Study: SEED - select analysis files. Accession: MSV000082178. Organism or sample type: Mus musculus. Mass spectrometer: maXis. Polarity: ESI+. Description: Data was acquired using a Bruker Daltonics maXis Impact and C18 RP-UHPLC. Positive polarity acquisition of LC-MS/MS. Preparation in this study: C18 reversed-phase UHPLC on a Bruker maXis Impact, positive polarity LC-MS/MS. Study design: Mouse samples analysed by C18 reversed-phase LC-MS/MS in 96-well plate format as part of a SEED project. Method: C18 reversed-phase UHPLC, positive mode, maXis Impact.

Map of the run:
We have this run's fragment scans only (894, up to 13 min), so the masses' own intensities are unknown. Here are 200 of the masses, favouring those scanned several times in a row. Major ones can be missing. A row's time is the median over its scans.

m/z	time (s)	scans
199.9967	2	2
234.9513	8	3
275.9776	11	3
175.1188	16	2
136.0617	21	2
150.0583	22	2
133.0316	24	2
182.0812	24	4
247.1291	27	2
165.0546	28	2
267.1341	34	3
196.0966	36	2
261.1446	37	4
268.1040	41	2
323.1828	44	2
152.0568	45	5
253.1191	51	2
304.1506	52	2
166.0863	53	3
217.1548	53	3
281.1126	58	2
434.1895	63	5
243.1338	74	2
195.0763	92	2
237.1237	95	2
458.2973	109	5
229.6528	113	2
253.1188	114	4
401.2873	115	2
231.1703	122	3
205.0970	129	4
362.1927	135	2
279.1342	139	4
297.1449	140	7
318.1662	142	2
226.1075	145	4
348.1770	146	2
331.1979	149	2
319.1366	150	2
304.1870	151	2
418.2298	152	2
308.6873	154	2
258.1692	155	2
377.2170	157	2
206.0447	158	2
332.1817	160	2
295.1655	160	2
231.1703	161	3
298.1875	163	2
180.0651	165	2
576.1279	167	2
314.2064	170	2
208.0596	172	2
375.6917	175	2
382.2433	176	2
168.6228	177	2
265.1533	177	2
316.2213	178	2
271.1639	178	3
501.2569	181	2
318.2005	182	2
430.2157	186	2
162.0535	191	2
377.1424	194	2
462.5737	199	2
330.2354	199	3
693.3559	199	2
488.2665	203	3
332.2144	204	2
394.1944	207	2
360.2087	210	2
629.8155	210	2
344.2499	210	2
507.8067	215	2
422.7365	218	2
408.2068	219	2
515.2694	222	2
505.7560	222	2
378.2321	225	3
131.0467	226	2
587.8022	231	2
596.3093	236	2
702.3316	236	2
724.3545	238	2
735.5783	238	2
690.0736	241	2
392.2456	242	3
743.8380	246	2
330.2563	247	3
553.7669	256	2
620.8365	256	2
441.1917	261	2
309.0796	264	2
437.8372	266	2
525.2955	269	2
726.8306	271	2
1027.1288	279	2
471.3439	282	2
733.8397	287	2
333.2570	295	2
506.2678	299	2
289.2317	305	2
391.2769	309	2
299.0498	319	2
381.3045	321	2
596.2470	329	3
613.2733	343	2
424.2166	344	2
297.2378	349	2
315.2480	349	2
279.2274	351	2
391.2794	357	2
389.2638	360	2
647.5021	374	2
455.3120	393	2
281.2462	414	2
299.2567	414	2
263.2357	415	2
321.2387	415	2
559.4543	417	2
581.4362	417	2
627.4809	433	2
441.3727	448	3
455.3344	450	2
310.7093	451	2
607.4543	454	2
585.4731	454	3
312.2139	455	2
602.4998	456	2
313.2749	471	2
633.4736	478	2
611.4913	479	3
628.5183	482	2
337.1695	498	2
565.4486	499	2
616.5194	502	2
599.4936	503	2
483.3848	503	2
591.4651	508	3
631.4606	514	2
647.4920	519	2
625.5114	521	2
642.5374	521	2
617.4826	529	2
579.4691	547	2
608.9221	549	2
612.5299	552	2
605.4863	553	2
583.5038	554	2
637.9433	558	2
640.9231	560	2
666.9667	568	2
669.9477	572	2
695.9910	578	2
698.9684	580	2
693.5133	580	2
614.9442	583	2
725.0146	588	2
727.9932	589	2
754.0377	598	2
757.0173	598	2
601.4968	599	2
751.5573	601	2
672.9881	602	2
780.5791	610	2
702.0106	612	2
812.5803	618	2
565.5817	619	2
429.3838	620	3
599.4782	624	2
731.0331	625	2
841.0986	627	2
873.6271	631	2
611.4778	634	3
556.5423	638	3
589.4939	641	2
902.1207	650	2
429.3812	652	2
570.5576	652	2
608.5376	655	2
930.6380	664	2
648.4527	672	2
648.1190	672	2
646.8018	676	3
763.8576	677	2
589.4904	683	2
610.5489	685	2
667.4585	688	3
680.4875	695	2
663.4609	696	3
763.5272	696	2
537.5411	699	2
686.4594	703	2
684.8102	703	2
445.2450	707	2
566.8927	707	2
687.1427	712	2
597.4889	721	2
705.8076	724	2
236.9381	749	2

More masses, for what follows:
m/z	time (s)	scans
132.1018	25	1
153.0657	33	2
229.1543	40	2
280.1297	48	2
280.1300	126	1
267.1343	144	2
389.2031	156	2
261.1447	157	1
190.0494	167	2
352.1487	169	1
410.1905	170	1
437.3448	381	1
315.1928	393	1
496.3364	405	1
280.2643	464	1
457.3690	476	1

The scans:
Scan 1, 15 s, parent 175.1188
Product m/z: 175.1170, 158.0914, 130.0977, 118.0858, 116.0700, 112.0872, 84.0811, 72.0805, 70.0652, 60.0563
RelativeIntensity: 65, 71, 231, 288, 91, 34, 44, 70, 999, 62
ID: [M+H]+, C6H14N4O2, NC(N)=NCCCC(N)C(=O)O, Arginine [level 2].
Peak formulas, by exact mass: 70.0652 = C4H8N+ | 72.0805 = C4H10N+ | 112.0872 = C5H10N3+ (CH5NO2 lost) | 116.0700 = C5H10NO2+ (*CCCC(N)C(=O)O) | 130.0977 = C5H12N3O+ (CH3NO lost) | 158.0914 = C6H12N3O2+ (NH3 lost) | 175.1170 = C6H15N4O2+ (precursor)

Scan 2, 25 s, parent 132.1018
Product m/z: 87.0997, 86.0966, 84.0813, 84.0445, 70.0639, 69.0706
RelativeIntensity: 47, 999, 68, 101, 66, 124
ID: [M+H]+ of C6H13NO2; a weak lead is Leucine, CC(C)CC(N)C(=O)O or something close to it. Class: Carboxylic acids and derivatives.
Peak formulas, by exact mass: 69.0706 = C5H9+ (CH5NO2 lost) | 70.0639 = C4H8N+ (C2H6O2 lost) | 84.0445 = C4H6NO+ | 84.0813 = C5H10N+ (CH4O2 lost) | 86.0966 = C5H12N+ (CH2O2 lost)

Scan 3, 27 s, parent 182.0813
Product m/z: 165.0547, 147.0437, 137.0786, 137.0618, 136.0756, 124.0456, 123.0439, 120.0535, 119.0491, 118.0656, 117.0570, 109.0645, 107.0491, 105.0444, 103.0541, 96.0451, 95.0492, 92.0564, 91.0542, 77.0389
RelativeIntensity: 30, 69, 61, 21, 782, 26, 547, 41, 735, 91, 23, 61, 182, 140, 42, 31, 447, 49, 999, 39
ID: C9H11NO3, seen as [M+H]+. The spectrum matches Tyrosine, NC(Cc1ccc(O)cc1)C(=O)O (MSI level 2).
Peak formulas, by exact mass: 77.0389 = C6H5+ phenyl | 91.0542 = C7H7+ benzyl/tropylium | 95.0492 = C6H7O+ (*c1ccc(O)cc1) | 103.0541 = C8H7+ (CH5NO3 lost) | 107.0491 = C7H7O+ hydroxybenzyl | 109.0645 = C7H9O+ (*Cc1ccc(O)cc1) | 118.0656 = C8H8N+ (CH2O2 + H2O lost) | 119.0491 = C8H7O+ (CH5NO2 lost) | 123.0439 = C7H7O2+ (C2H5NO lost) | 136.0756 = C8H10NO+ tyrosine immonium | 147.0437 = C9H7O2+ (H2O + NH3 lost) | 165.0547 = C9H9O3+ (NH3 lost)

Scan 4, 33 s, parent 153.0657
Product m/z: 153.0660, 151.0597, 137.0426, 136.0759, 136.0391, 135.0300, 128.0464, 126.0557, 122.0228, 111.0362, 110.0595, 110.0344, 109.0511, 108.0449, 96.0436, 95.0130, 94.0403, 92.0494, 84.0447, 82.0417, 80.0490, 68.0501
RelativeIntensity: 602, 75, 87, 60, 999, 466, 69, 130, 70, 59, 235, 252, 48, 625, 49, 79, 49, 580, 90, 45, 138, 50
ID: Best structure, with high confidence: N1-Methyl-2-pyridone-5-carboxamide, Cn1cc(C(N)=O)ccc1=O (C7H8N2O2, [M+H]+).
Ranked candidates for C7H8N2O2 [M+H]+: N1-Methyl-2-pyridone-5-carboxamide, Cn1cc(C(N)=O)ccc1=O: 0.93 | none of these: 0.07
Peak formulas, by exact mass: 68.0501 = C4H6N+ (C3H3NO2 lost) | 80.0490 = C5H6N+ (C2H3NO2 lost) | 84.0447 = C4H6NO+ (C3H3NO lost) | 92.0494 = C6H6N+ (CH3NO2 lost) | 95.0130 = C5H3O2+ (C2H6N2 lost) | 96.0436 = C5H6NO+ (C2H3NO lost) | 108.0449 = C6H6NO+ (CH3NO lost) | 110.0595 = C6H8NO+ (HNCO lost) | 122.0228 = C6H4NO2+ (CH5N lost) | 126.0557 = C6H8NO2+ (HCN lost) | 136.0391 = C7H6NO2+ (NH3 lost)

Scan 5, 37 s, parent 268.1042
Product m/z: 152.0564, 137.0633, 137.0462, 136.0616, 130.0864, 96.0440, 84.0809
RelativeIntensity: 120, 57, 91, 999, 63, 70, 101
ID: Likely Adenosine, Nc1ncnc2c1ncn2C1OC(CO)C(O)C1O (C10H13N5O4, [M+H]+).
Ranked candidates for C10H13N5O4 [M+H]+: Adenosine, Nc1ncnc2c1ncn2C1OC(CO)C(O)C1O: 0.76 | none of these: 0.24
Peak formulas, by exact mass: 84.0809 = C5H10N+ | 96.0440 = C5H6NO+ | 130.0864 = C6H12NO2+ | 136.0616 = C5H6N5+ protonated adenine | 137.0462 = C5H5N4O+ | 152.0564 = C5H6N5O+

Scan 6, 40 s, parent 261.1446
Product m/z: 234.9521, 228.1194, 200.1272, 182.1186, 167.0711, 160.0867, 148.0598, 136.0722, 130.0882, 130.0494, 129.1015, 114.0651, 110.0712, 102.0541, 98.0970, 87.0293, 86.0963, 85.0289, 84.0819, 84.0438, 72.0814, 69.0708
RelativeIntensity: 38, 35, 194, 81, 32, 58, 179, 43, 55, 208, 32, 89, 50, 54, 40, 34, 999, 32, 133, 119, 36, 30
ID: Tentative: Leu-Glu (C11H20N2O5, [M+H]+), CC(C)CC(N)C(=O)NC(CCC(=O)O)C(=O)O, or a close isomer.
Peak formulas, by exact mass: 69.0708 = C5H9+ | 72.0814 = C4H10N+ | 84.0438 = C4H6NO+ | 85.0289 = C4H5O2+ | 86.0963 = C5H12N+ | 102.0541 = C4H8NO2+ | 129.1015 = C6H13N2O+ | 130.0494 = C5H8NO3+ | 148.0598 = C5H10NO4+

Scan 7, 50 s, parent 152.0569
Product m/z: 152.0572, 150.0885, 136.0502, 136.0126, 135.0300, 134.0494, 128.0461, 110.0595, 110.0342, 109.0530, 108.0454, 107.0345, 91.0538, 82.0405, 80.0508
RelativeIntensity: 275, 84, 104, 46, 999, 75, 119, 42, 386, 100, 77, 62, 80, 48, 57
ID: guanine, C5H5N5O, [M+H]+, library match (level 2). SMILES Nc1nc(=O)c2[nH]cnc2[nH]1.
Peak formulas, by exact mass: 110.0342 = C4H4N3O+ (CH2N2 lost) | 135.0300 = C5H3N4O+ (NH3 lost) | 152.0572 = C5H6N5O+ (precursor)

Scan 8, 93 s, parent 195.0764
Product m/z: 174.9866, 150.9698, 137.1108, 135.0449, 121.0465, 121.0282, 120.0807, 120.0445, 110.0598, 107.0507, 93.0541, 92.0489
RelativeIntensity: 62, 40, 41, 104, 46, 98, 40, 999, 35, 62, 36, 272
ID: Likely 4-Aminohippuric acid, Nc1ccc(C(=O)NCC(=O)O)cc1 (C9H10N2O3, [M+H]+). Class: Benzene and substituted derivatives.
Ranked candidates for C9H10N2O3 [M+H]+: 4-Aminohippuric acid, Nc1ccc(C(=O)NCC(=O)O)cc1: 0.81 | none of these: 0.19
Peak formulas, by exact mass: 92.0489 = C6H6N+ (*c1ccc(N)cc1) | 120.0445 = C7H6NO+ (*C(=O)c1ccc(N)cc1) | 121.0282 = C7H5O2+ (C2H6N2O lost) | 135.0449 = C8H7O2+ (CH4N2O lost)

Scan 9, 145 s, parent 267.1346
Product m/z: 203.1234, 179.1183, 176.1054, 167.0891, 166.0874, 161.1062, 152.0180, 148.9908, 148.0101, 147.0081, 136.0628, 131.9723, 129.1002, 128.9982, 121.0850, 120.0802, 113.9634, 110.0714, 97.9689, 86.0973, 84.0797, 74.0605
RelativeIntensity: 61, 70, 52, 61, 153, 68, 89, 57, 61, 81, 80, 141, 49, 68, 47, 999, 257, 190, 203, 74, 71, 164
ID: [M+H]+ of C13H18N2O4; a weak lead is H-Thr-Phe-OH, CC(O)C(N)C(=O)NC(Cc1ccccc1)C(=O)O or something close to it.
Ranked candidates for C13H18N2O4 [M+H]+: H-Thr-Phe-OH, CC(O)C(N)C(=O)NC(Cc1ccccc1)C(=O)O: 0.35 | COCC(N)C(=O)NC(Cc1ccccc1)C(=O)O: 0.10 | none of these: 0.55
Peak formulas, by exact mass: 74.0605 = C3H8NO+ | 84.0797 = C5H10N+ | 86.0973 = C5H12N+ | 120.0802 = C8H10N+ | 161.1062 = C10H13N2+ | 176.1054 = C11H14NO+ (C2H5NO3 lost) | 179.1183 = C10H15N2O+ (C3H4O3 lost)

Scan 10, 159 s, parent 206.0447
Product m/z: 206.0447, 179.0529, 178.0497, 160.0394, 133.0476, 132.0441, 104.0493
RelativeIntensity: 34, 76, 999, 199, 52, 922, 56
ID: [M+H]+ of xanthurenic acid (C10H7NO4); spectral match. O=C(O)c1cc(O)c2cccc(O)c2n1.
Peak formulas, by exact mass: 104.0493 = C7H6N+ | 132.0441 = C8H6NO+ (C2H2O3 lost) | 160.0394 = C9H6NO2+ (CH2O2 lost) | 178.0497 = C9H8NO3+ (CO lost) | 206.0447 = C10H8NO4+ (precursor)

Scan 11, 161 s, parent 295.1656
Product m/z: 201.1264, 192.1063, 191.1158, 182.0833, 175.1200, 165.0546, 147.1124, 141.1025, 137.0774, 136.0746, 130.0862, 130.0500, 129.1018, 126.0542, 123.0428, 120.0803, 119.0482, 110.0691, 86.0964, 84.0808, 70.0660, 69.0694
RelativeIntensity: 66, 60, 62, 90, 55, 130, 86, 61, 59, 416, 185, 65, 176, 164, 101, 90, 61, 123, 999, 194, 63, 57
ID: [M+H]+ of C15H22N2O4; probably H-Leu-Tyr-OH, CC(C)CC(N)C(=O)NC(Cc1ccc(O)cc1)C(=O)O or a near isomer. Class: Carboxylic acids and derivatives.
Ranked candidates for C15H22N2O4 [M+H]+: H-Leu-Tyr-OH, CC(C)CC(N)C(=O)NC(Cc1ccc(O)cc1)C(=O)O: 0.43 | Ile-Tyr, CCC(C)C(N)C(=O)NC(Cc1ccc(O)cc1)C(=O)O: 0.07 | none of these: 0.50
Peak formulas, by exact mass: 69.0694 = C5H9+ | 70.0660 = C4H8N+ | 84.0808 = C5H10N+ | 86.0964 = C5H12N+ | 119.0482 = C8H7O+ | 120.0803 = C8H10N+ | 123.0428 = C7H7O2+ | 126.0542 = C6H8NO2+ | 129.1018 = C6H13N2O+ | 130.0500 = C5H8NO3+ | 130.0862 = C6H12NO2+ | 136.0746 = C8H10NO+ | 141.1025 = C7H13N2O+ | 147.1124 = C6H15N2O2+ | 165.0546 = C9H9O3+ | 191.1158 = C11H15N2O+ | 201.1264 = C14H17O+ (CH6N2O3 lost)

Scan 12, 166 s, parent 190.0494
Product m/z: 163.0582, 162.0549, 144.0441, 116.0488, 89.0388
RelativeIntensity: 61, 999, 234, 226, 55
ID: [M+H]+ of Kynurenic acid (C10H7NO3); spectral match. O=C(O)c1cc(O)c2ccccc2n1 Ambiguous: 1-oxo-1,2-dihydroisoquinoline-3-carboxylic acid (O=C(O)c1cc2ccccc2c(=O)[nH]1) fits too.
Peak formulas, by exact mass: 89.0388 = C7H5+ | 116.0488 = C8H6N+ (C2H2O3 lost) | 144.0441 = C9H6NO+ (CH2O2 lost) | 162.0549 = C9H8NO2+ (CO lost)

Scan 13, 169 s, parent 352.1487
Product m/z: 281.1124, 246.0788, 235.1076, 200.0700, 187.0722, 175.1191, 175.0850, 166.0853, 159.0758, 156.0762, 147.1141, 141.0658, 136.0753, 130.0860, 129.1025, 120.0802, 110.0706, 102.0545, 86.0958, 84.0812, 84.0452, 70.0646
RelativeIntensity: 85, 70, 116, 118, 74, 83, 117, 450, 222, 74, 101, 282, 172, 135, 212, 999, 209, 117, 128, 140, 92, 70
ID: [M+H]+ of C16H21N3O6; a weak lead is Ala-Asp-Phe, CC(N)C(=O)NC(CC(=O)O)C(=O)NC(Cc1ccccc1)C(=O)O or something close to it.
Peak formulas, by exact mass: 70.0646 = C4H8N+ | 84.0452 = C4H6NO+ | 84.0812 = C5H10N+ | 86.0958 = C5H12N+ | 102.0545 = C4H8NO2+ | 110.0706 = C5H8N3+ | 120.0802 = C8H10N+ | 129.1025 = C6H13N2O+ | 130.0860 = C6H12NO2+ | 136.0753 = C8H10NO+ | 141.0658 = C6H9N2O2+ | 156.0762 = C6H10N3O2+ | 159.0758 = C6H11N2O3+ | 166.0853 = C9H12NO2+ | 175.0850 = C10H11N2O+ | 187.0722 = C7H11N2O4+ | 200.0700 = C12H10NO2+ | 235.1076 = C12H15N2O3+ | 281.1124 = C13H17N2O5+ (C3H5NO lost)

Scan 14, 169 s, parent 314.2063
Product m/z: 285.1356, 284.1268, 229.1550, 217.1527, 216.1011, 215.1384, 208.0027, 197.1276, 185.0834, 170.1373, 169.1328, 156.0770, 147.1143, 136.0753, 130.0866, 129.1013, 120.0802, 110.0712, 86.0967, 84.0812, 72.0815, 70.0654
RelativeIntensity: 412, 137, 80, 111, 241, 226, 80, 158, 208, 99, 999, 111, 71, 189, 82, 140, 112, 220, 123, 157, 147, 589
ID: [M+H]+ of C15H27N3O4; a weak lead is Pro-Val-Val, CC(C)C(NC(=O)C(NC(=O)C1CCCN1)C(C)C)C(=O)O or something close to it.
Peak formulas, by exact mass: 70.0654 = C4H8N+ | 72.0815 = C4H10N+ | 84.0812 = C5H10N+ | 86.0967 = C5H12N+ | 110.0712 = C5H8N3+ | 120.0802 = C8H10N+ | 129.1013 = C6H13N2O+ | 130.0866 = C6H12NO2+ | 136.0753 = C8H10NO+ | 156.0770 = C6H10N3O2+ | 169.1328 = C9H17N2O+ | 197.1276 = C10H17N2O2+ | 215.1384 = C10H19N2O3+ (C5H9NO lost) | 217.1527 = C10H21N2O3+ (C5H7NO lost) | 229.1550 = C11H21N2O3+ (C4H7NO lost)

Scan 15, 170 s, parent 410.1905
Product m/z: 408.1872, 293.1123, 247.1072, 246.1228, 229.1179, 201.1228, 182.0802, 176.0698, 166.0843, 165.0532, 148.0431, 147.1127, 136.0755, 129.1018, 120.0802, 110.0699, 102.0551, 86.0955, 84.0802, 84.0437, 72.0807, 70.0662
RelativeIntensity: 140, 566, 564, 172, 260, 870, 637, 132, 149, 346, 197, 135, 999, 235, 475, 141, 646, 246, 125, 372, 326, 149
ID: [M+H]+ of C19H27N3O7; a weak lead is Glu-Val-Tyr, CC(C)C(NC(=O)C(N)CCC(=O)O)C(=O)NC(Cc1ccc(O)cc1)C(=O)O or something close to it.
Ranked candidates for C19H27N3O7 [M+H]+: Glu-Val-Tyr, CC(C)C(NC(=O)C(N)CCC(=O)O)C(=O)NC(Cc1ccc(O)cc1)C(=O)O: 0.08 | Val-Glu-Tyr, CC(C)C(N)C(=O)NC(CCC(=O)O)C(=O)NC(Cc1ccc(O)cc1)C(=O)O: 0.05 | none of these: 0.87
Peak formulas, by exact mass: 70.0662 = C4H8N+ | 72.0807 = C4H10N+ | 84.0437 = C4H6NO+ | 84.0802 = C5H10N+ | 86.0955 = C5H12N+ | 102.0551 = C4H8NO2+ | 110.0699 = C5H8N3+ | 120.0802 = C8H10N+ | 129.1018 = C6H13N2O+ | 136.0755 = C8H10NO+ | 147.1127 = C6H15N2O2+ | 165.0532 = C9H9O3+ | 176.0698 = C10H10NO2+ | 182.0802 = C9H12NO3+ | 201.1228 = C9H17N2O3+ | 229.1179 = C10H17N2O4+ | 246.1228 = C13H16N3O2+ | 247.1072 = C13H15N2O3+ | 293.1123 = C14H17N2O5+

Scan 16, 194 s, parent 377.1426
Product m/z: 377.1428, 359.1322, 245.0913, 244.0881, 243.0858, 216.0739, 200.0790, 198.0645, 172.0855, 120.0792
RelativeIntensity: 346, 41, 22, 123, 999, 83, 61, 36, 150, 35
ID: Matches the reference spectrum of Riboflavin. Formula C17H20N4O6, ion [M+H]+, structure Cc1cc2nc3c(=O)[nH]c(=O)nc-3n(CC(O)C(O)C(O)CO)c2cc1C.
Peak formulas, by exact mass: 172.0855 = C10H10N3+ | 198.0645 = C11H8N3O+ | 359.1322 = C17H19N4O5+ (H2O lost) | 377.1428 = C17H21N4O6+ (precursor)

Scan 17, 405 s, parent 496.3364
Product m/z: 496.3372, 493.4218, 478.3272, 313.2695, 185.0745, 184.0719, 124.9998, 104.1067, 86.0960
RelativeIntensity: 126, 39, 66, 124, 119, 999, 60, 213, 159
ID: LPC 16:0, C24H50NO7P, [M+H]+; lysophosphatidylcholine by its class-specific fragments.
Peak formulas, by exact mass: 86.0960 = C5H12N+ | 104.1067 = C5H14NO+ | 124.9998 = C2H6O4P+ | 184.0719 = C5H15NO4P+ | 478.3272 = C24H49NO6P+ (H2O lost) | 496.3372 = C24H51NO7P+ (precursor)

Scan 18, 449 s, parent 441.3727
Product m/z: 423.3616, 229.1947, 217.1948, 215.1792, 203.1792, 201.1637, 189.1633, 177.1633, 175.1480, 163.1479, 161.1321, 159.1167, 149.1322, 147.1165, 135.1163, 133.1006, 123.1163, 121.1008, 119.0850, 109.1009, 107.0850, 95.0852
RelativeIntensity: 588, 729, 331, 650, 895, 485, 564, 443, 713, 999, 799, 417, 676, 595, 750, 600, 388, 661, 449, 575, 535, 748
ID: Putatively Soyaspongenol C (C30H48O2, [M+H]+): CC1(C)C=CC2(C)CCC3(C)C(=CCC4C5(C)CCC(O)C(C)(CO)C5CCC43C)C2C1 Stereochemistry is not determined.
Peak formulas, by exact mass: 95.0852 = C7H11+ | 107.0850 = C8H11+ | 109.1009 = C8H13+ | 119.0850 = C9H11+ | 121.1008 = C9H13+ | 123.1163 = C9H15+ | 133.1006 = C10H13+ | 135.1163 = C10H15+ | 147.1165 = C11H15+ | 149.1322 = C11H17+ | 159.1167 = C12H15+ | 161.1321 = C12H17+ | 163.1479 = C12H19+ | 175.1480 = C13H19+ | 177.1633 = C13H21+ | 189.1633 = C14H21+ | 201.1637 = C15H21+ | 203.1792 = C15H23+ | 215.1792 = C16H23+ | 217.1948 = C16H25+ | 229.1947 = C17H25+ | 423.3616 = C30H47O+ (H2O lost)

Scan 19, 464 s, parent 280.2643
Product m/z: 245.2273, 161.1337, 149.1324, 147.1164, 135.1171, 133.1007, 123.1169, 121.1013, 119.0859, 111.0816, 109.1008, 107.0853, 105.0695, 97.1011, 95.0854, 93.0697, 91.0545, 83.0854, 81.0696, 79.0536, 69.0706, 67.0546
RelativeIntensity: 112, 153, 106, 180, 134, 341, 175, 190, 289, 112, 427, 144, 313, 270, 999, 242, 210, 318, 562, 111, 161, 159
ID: Likely the lipid FA 18:2 amide (C18H33NO, [M+H]+).
Peak formulas, by exact mass: 67.0546 = C5H7+ | 69.0706 = C5H9+ | 79.0536 = C6H7+ | 81.0696 = C6H9+ | 83.0854 = C6H11+ | 91.0545 = C7H7+ | 93.0697 = C7H9+ | 95.0854 = C7H11+ | 97.1011 = C7H13+ | 105.0695 = C8H9+ | 107.0853 = C8H11+ | 109.1008 = C8H13+ | 119.0859 = C9H11+ | 121.1013 = C9H13+ | 123.1169 = C9H15+ | 133.1007 = C10H13+ | 135.1171 = C10H15+ | 147.1164 = C11H15+ | 149.1324 = C11H17+ | 245.2273 = C18H29+ (H2O + NH3 lost)

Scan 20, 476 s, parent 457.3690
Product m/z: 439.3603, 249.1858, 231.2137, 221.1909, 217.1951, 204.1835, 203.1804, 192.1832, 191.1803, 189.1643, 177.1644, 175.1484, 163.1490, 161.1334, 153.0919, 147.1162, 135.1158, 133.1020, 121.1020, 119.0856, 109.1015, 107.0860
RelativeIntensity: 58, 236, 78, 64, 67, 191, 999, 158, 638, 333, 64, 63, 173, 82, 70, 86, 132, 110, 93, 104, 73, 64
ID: [M+H]+ of C30H48O3; a weak lead is Oleanolic acid, CC1(C)CCC2(C(=O)O)CCC3(C)C(=CCC4C5(C)CCC(O)C(C)(C)C5CCC43C)C2C1 or something close to it.
Ranked candidates for C30H48O3 [M+H]+: Oleanolic acid, CC1(C)CCC2(C(=O)O)CCC3(C)C(=CCC4C5(C)CCC(O)C(C)(C)C5CCC43C)C2C1: 0.21 | Ursolic acid, CC1CCC2(C(=O)O)CCC3(C)C(=CCC4C5(C)CCC(O)C(C)(C)C5CCC43C)C2C1C: 0.12 | Katonic acid, CC1(C(=O)O)CCC2(C)CCC3(C)C(=CCC4C5(C)CCC(O)C(C)(C)C5CCC43C)C2C1: 0.07 | Ursolic acid (Malol), CC1CC(C(=O)O)C2CCC3(C)C(=CCC4C5(C)CCC(O)C(C)(C)C5CCC43C)C2C1C: 0.05 | Oleanolic Acid (Caryophyllin), CC1(C)CC(C(=O)O)C2CCC3(C)C(=CCC4C5(C)CCC(O)C(C)(C)C5CCC43C)C2C1: 0.05 | none of these: 0.50
Peak formulas, by exact mass: 107.0860 = C8H11+ | 109.1015 = C8H13+ | 119.0856 = C9H11+ | 121.1020 = C9H13+ | 133.1020 = C10H13+ | 135.1158 = C10H15+ | 147.1162 = C11H15+ | 153.0919 = C9H13O2+ | 161.1334 = C12H17+ | 163.1490 = C12H19+ | 175.1484 = C13H19+ | 177.1644 = C13H21+ | 189.1643 = C14H21+ | 191.1803 = C14H23+ | 203.1804 = C15H23+ | 217.1951 = C16H25+ | 221.1909 = C15H25O+ | 249.1858 = C16H25O2+

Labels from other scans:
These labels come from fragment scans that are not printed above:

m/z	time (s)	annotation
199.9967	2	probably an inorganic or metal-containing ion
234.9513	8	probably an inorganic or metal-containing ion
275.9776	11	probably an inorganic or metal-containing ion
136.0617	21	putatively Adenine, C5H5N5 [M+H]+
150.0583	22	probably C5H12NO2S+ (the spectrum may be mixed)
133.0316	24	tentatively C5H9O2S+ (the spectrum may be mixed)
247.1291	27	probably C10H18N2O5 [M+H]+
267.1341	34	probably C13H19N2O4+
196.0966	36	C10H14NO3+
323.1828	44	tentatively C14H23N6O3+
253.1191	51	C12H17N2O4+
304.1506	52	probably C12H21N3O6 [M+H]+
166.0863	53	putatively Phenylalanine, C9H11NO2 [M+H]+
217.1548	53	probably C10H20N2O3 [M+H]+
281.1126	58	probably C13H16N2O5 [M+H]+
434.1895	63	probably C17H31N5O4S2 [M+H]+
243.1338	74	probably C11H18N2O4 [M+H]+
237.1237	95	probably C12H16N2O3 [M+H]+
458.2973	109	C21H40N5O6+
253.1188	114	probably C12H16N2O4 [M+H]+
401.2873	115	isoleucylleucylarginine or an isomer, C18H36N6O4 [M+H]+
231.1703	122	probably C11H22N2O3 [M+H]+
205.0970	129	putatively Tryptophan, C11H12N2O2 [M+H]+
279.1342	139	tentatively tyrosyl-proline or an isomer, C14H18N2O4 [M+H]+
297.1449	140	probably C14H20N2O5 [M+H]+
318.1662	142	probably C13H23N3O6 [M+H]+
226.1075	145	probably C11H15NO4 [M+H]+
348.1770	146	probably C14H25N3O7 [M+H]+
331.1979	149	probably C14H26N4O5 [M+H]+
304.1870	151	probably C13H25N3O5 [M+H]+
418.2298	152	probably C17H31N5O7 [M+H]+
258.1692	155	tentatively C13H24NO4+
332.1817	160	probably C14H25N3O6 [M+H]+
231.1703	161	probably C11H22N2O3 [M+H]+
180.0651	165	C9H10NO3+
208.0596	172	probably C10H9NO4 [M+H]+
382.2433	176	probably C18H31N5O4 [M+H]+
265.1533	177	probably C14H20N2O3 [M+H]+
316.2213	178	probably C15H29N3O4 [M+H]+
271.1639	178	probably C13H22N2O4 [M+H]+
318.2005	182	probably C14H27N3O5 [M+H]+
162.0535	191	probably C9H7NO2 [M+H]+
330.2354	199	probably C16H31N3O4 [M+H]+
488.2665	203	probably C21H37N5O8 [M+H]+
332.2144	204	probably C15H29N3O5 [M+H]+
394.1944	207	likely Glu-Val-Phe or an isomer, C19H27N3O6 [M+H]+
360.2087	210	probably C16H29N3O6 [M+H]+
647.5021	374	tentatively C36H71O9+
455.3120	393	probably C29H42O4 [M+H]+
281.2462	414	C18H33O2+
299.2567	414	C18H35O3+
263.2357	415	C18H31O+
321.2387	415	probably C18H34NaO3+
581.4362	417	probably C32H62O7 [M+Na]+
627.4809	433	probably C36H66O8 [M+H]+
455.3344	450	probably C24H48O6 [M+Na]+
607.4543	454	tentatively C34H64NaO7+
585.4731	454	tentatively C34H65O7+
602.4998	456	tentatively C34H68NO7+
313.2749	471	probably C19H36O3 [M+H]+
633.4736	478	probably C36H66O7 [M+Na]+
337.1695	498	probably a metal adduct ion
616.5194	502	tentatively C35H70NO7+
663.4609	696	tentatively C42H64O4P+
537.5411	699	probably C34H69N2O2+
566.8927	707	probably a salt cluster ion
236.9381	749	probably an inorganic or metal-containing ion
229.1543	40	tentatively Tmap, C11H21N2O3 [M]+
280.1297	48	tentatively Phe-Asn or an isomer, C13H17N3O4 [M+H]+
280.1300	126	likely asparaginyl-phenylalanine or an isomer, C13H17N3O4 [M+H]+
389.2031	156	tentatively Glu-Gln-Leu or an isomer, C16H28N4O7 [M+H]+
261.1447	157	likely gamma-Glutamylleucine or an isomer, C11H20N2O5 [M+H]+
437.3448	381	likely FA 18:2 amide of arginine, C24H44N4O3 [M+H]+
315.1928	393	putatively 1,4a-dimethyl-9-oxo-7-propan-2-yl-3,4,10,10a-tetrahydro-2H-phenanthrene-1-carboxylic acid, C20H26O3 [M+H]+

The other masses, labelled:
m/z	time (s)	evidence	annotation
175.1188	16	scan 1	putatively Arginine, C6H14N4O2 [M+H]+
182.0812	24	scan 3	putatively Tyrosine, C9H11NO3 [M+H]+
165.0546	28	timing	probably [M+H-NH3]+ of the molecule that gives 182.0812 (putatively Tyrosine)
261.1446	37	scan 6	tentatively Leu-Glu or an isomer, C11H20N2O5 [M+H]+
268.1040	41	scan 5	likely Adenosine, C10H13N5O4 [M+H]+
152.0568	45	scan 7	putatively guanine, C5H5N5O [M+H]+
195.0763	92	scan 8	likely 4-Aminohippuric acid, C9H10N2O3 [M+H]+
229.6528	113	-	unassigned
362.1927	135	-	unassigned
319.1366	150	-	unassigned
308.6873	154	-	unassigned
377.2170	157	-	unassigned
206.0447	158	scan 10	putatively xanthurenic acid, C10H7NO4 [M+H]+
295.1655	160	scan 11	likely H-Leu-Tyr-OH or an isomer, C15H22N2O4 [M+H]+
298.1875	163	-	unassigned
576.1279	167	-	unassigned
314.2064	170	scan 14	tentatively Pro-Val-Val or an isomer, C15H27N3O4 [M+H]+
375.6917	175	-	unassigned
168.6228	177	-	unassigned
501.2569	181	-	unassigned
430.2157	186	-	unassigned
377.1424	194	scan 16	putatively Riboflavin, C17H20N4O6 [M+H]+
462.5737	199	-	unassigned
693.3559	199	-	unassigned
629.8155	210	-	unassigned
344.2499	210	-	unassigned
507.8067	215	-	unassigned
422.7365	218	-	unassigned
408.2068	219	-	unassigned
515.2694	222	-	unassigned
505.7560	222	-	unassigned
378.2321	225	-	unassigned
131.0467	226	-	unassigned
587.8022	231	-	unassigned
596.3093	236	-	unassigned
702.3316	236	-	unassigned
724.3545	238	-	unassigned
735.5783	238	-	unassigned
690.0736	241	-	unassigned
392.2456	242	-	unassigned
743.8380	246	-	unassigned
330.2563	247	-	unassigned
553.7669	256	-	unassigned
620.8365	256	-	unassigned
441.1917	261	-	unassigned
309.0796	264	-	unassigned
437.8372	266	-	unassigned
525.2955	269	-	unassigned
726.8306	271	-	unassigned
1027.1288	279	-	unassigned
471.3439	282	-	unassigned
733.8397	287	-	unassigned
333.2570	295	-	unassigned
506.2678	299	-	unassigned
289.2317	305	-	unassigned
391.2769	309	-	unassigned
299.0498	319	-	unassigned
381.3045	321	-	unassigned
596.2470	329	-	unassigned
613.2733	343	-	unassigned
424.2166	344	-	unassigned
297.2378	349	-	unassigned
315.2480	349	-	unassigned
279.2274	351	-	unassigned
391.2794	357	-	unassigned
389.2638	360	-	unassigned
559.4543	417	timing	probably [M+H]+ of the molecule that gives 581.4362 (C32H62O7)
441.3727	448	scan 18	putatively Soyaspongenol C, C30H48O2 [M+H]+
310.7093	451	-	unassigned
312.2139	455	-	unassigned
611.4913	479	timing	probably [M+H]+ of the molecule that gives 633.4736 (C36H66O7)
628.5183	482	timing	probably [M+NH4]+ of the molecule that gives 633.4736 (C36H66O7)
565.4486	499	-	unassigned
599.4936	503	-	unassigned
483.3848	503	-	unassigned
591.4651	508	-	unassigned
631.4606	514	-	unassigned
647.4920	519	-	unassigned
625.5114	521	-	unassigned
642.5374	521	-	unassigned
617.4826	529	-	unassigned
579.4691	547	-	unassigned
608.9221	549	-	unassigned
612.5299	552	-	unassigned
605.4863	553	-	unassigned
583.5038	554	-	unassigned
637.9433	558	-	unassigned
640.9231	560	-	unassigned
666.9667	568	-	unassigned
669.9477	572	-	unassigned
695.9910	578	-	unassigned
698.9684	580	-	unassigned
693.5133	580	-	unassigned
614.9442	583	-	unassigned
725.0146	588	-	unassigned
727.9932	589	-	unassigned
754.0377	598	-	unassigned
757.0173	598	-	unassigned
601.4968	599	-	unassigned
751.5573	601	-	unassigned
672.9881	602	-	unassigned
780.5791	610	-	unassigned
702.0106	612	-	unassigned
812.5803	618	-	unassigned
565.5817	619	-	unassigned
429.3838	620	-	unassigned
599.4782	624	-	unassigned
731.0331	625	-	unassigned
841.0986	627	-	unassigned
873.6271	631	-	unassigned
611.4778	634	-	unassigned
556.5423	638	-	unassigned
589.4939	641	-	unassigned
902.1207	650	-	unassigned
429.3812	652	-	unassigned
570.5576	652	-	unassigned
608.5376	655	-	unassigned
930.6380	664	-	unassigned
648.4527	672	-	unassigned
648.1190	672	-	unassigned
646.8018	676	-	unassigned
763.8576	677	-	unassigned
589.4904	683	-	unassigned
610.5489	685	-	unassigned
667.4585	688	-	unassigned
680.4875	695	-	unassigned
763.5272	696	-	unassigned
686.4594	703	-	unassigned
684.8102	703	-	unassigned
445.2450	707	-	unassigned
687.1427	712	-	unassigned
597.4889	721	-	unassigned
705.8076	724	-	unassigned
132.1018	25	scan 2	tentatively Leucine or an isomer, C6H13NO2 [M+H]+
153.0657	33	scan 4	N1-Methyl-2-pyridone-5-carboxamide, C7H8N2O2 [M+H]+
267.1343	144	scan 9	tentatively H-Thr-Phe-OH or an isomer, C13H18N2O4 [M+H]+
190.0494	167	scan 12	putatively Kynurenic acid or an isomer, C10H7NO3 [M+H]+
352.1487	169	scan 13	tentatively Ala-Asp-Phe or an isomer, C16H21N3O6 [M+H]+
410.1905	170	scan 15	tentatively Glu-Val-Tyr or an isomer, C19H27N3O7 [M+H]+
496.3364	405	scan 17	LPC 16:0, C24H50NO7P [M+H]+
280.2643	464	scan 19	likely FA 18:2 amide, C18H33NO [M+H]+
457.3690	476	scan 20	tentatively Oleanolic acid or an isomer, C30H48O3 [M+H]+

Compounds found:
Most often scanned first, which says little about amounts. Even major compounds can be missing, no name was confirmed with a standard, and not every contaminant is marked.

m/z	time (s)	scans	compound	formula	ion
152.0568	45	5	putatively guanine	C5H5N5O	[M+H]+
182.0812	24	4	putatively Tyrosine	C9H11NO3	[M+H]+
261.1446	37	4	tentatively Leu-Glu or an isomer	C11H20N2O5	[M+H]+
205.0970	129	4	putatively Tryptophan	C11H12N2O2	[M+H]+
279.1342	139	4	tentatively tyrosyl-proline or an isomer	C14H18N2O4	[M+H]+
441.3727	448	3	putatively Soyaspongenol C	C30H48O2	[M+H]+
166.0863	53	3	putatively Phenylalanine	C9H11NO2	[M+H]+
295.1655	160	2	likely H-Leu-Tyr-OH or an isomer	C15H22N2O4	[M+H]+
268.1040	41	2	likely Adenosine	C10H13N5O4	[M+H]+
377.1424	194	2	putatively Riboflavin	C17H20N4O6	[M+H]+
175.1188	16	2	putatively Arginine	C6H14N4O2	[M+H]+
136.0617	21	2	putatively Adenine	C5H5N5	[M+H]+
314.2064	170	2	tentatively Pro-Val-Val or an isomer	C15H27N3O4	[M+H]+
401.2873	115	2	isoleucylleucylarginine or an isomer	C18H36N6O4	[M+H]+
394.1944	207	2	likely Glu-Val-Phe or an isomer	C19H27N3O6	[M+H]+
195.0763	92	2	likely 4-Aminohippuric acid	C9H10N2O3	[M+H]+
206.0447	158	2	putatively xanthurenic acid	C10H7NO4	[M+H]+
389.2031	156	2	tentatively Glu-Gln-Leu or an isomer	C16H28N4O7	[M+H]+
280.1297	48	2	tentatively Phe-Asn or an isomer	C13H17N3O4	[M+H]+
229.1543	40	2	tentatively Tmap	C11H21N2O3	[M]+
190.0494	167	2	putatively Kynurenic acid or an isomer	C10H7NO3	[M+H]+
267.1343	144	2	tentatively H-Thr-Phe-OH or an isomer	C13H18N2O4	[M+H]+
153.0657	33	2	N1-Methyl-2-pyridone-5-carboxamide	C7H8N2O2	[M+H]+
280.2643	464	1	likely FA 18:2 amide	C18H33NO	[M+H]+
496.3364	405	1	LPC 16:0	C24H50NO7P	[M+H]+
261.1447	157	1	likely gamma-Glutamylleucine or an isomer	C11H20N2O5	[M+H]+
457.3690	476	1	tentatively Oleanolic acid or an isomer	C30H48O3	[M+H]+
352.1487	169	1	tentatively Ala-Asp-Phe or an isomer	C16H21N3O6	[M+H]+
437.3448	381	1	likely FA 18:2 amide of arginine	C24H44N4O3	[M+H]+
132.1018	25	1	tentatively Leucine or an isomer	C6H13NO2	[M+H]+
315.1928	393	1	putatively 1,4a-dimethyl-9-oxo-7-propan-2-yl-3,4,10,10a-tetrahydro-2H-phenanthrene-1-carboxylic acid	C20H26O3	[M+H]+
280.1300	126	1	likely asparaginyl-phenylalanine or an isomer	C13H17N3O4	[M+H]+
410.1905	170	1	tentatively Glu-Val-Tyr or an isomer	C19H27N3O7	[M+H]+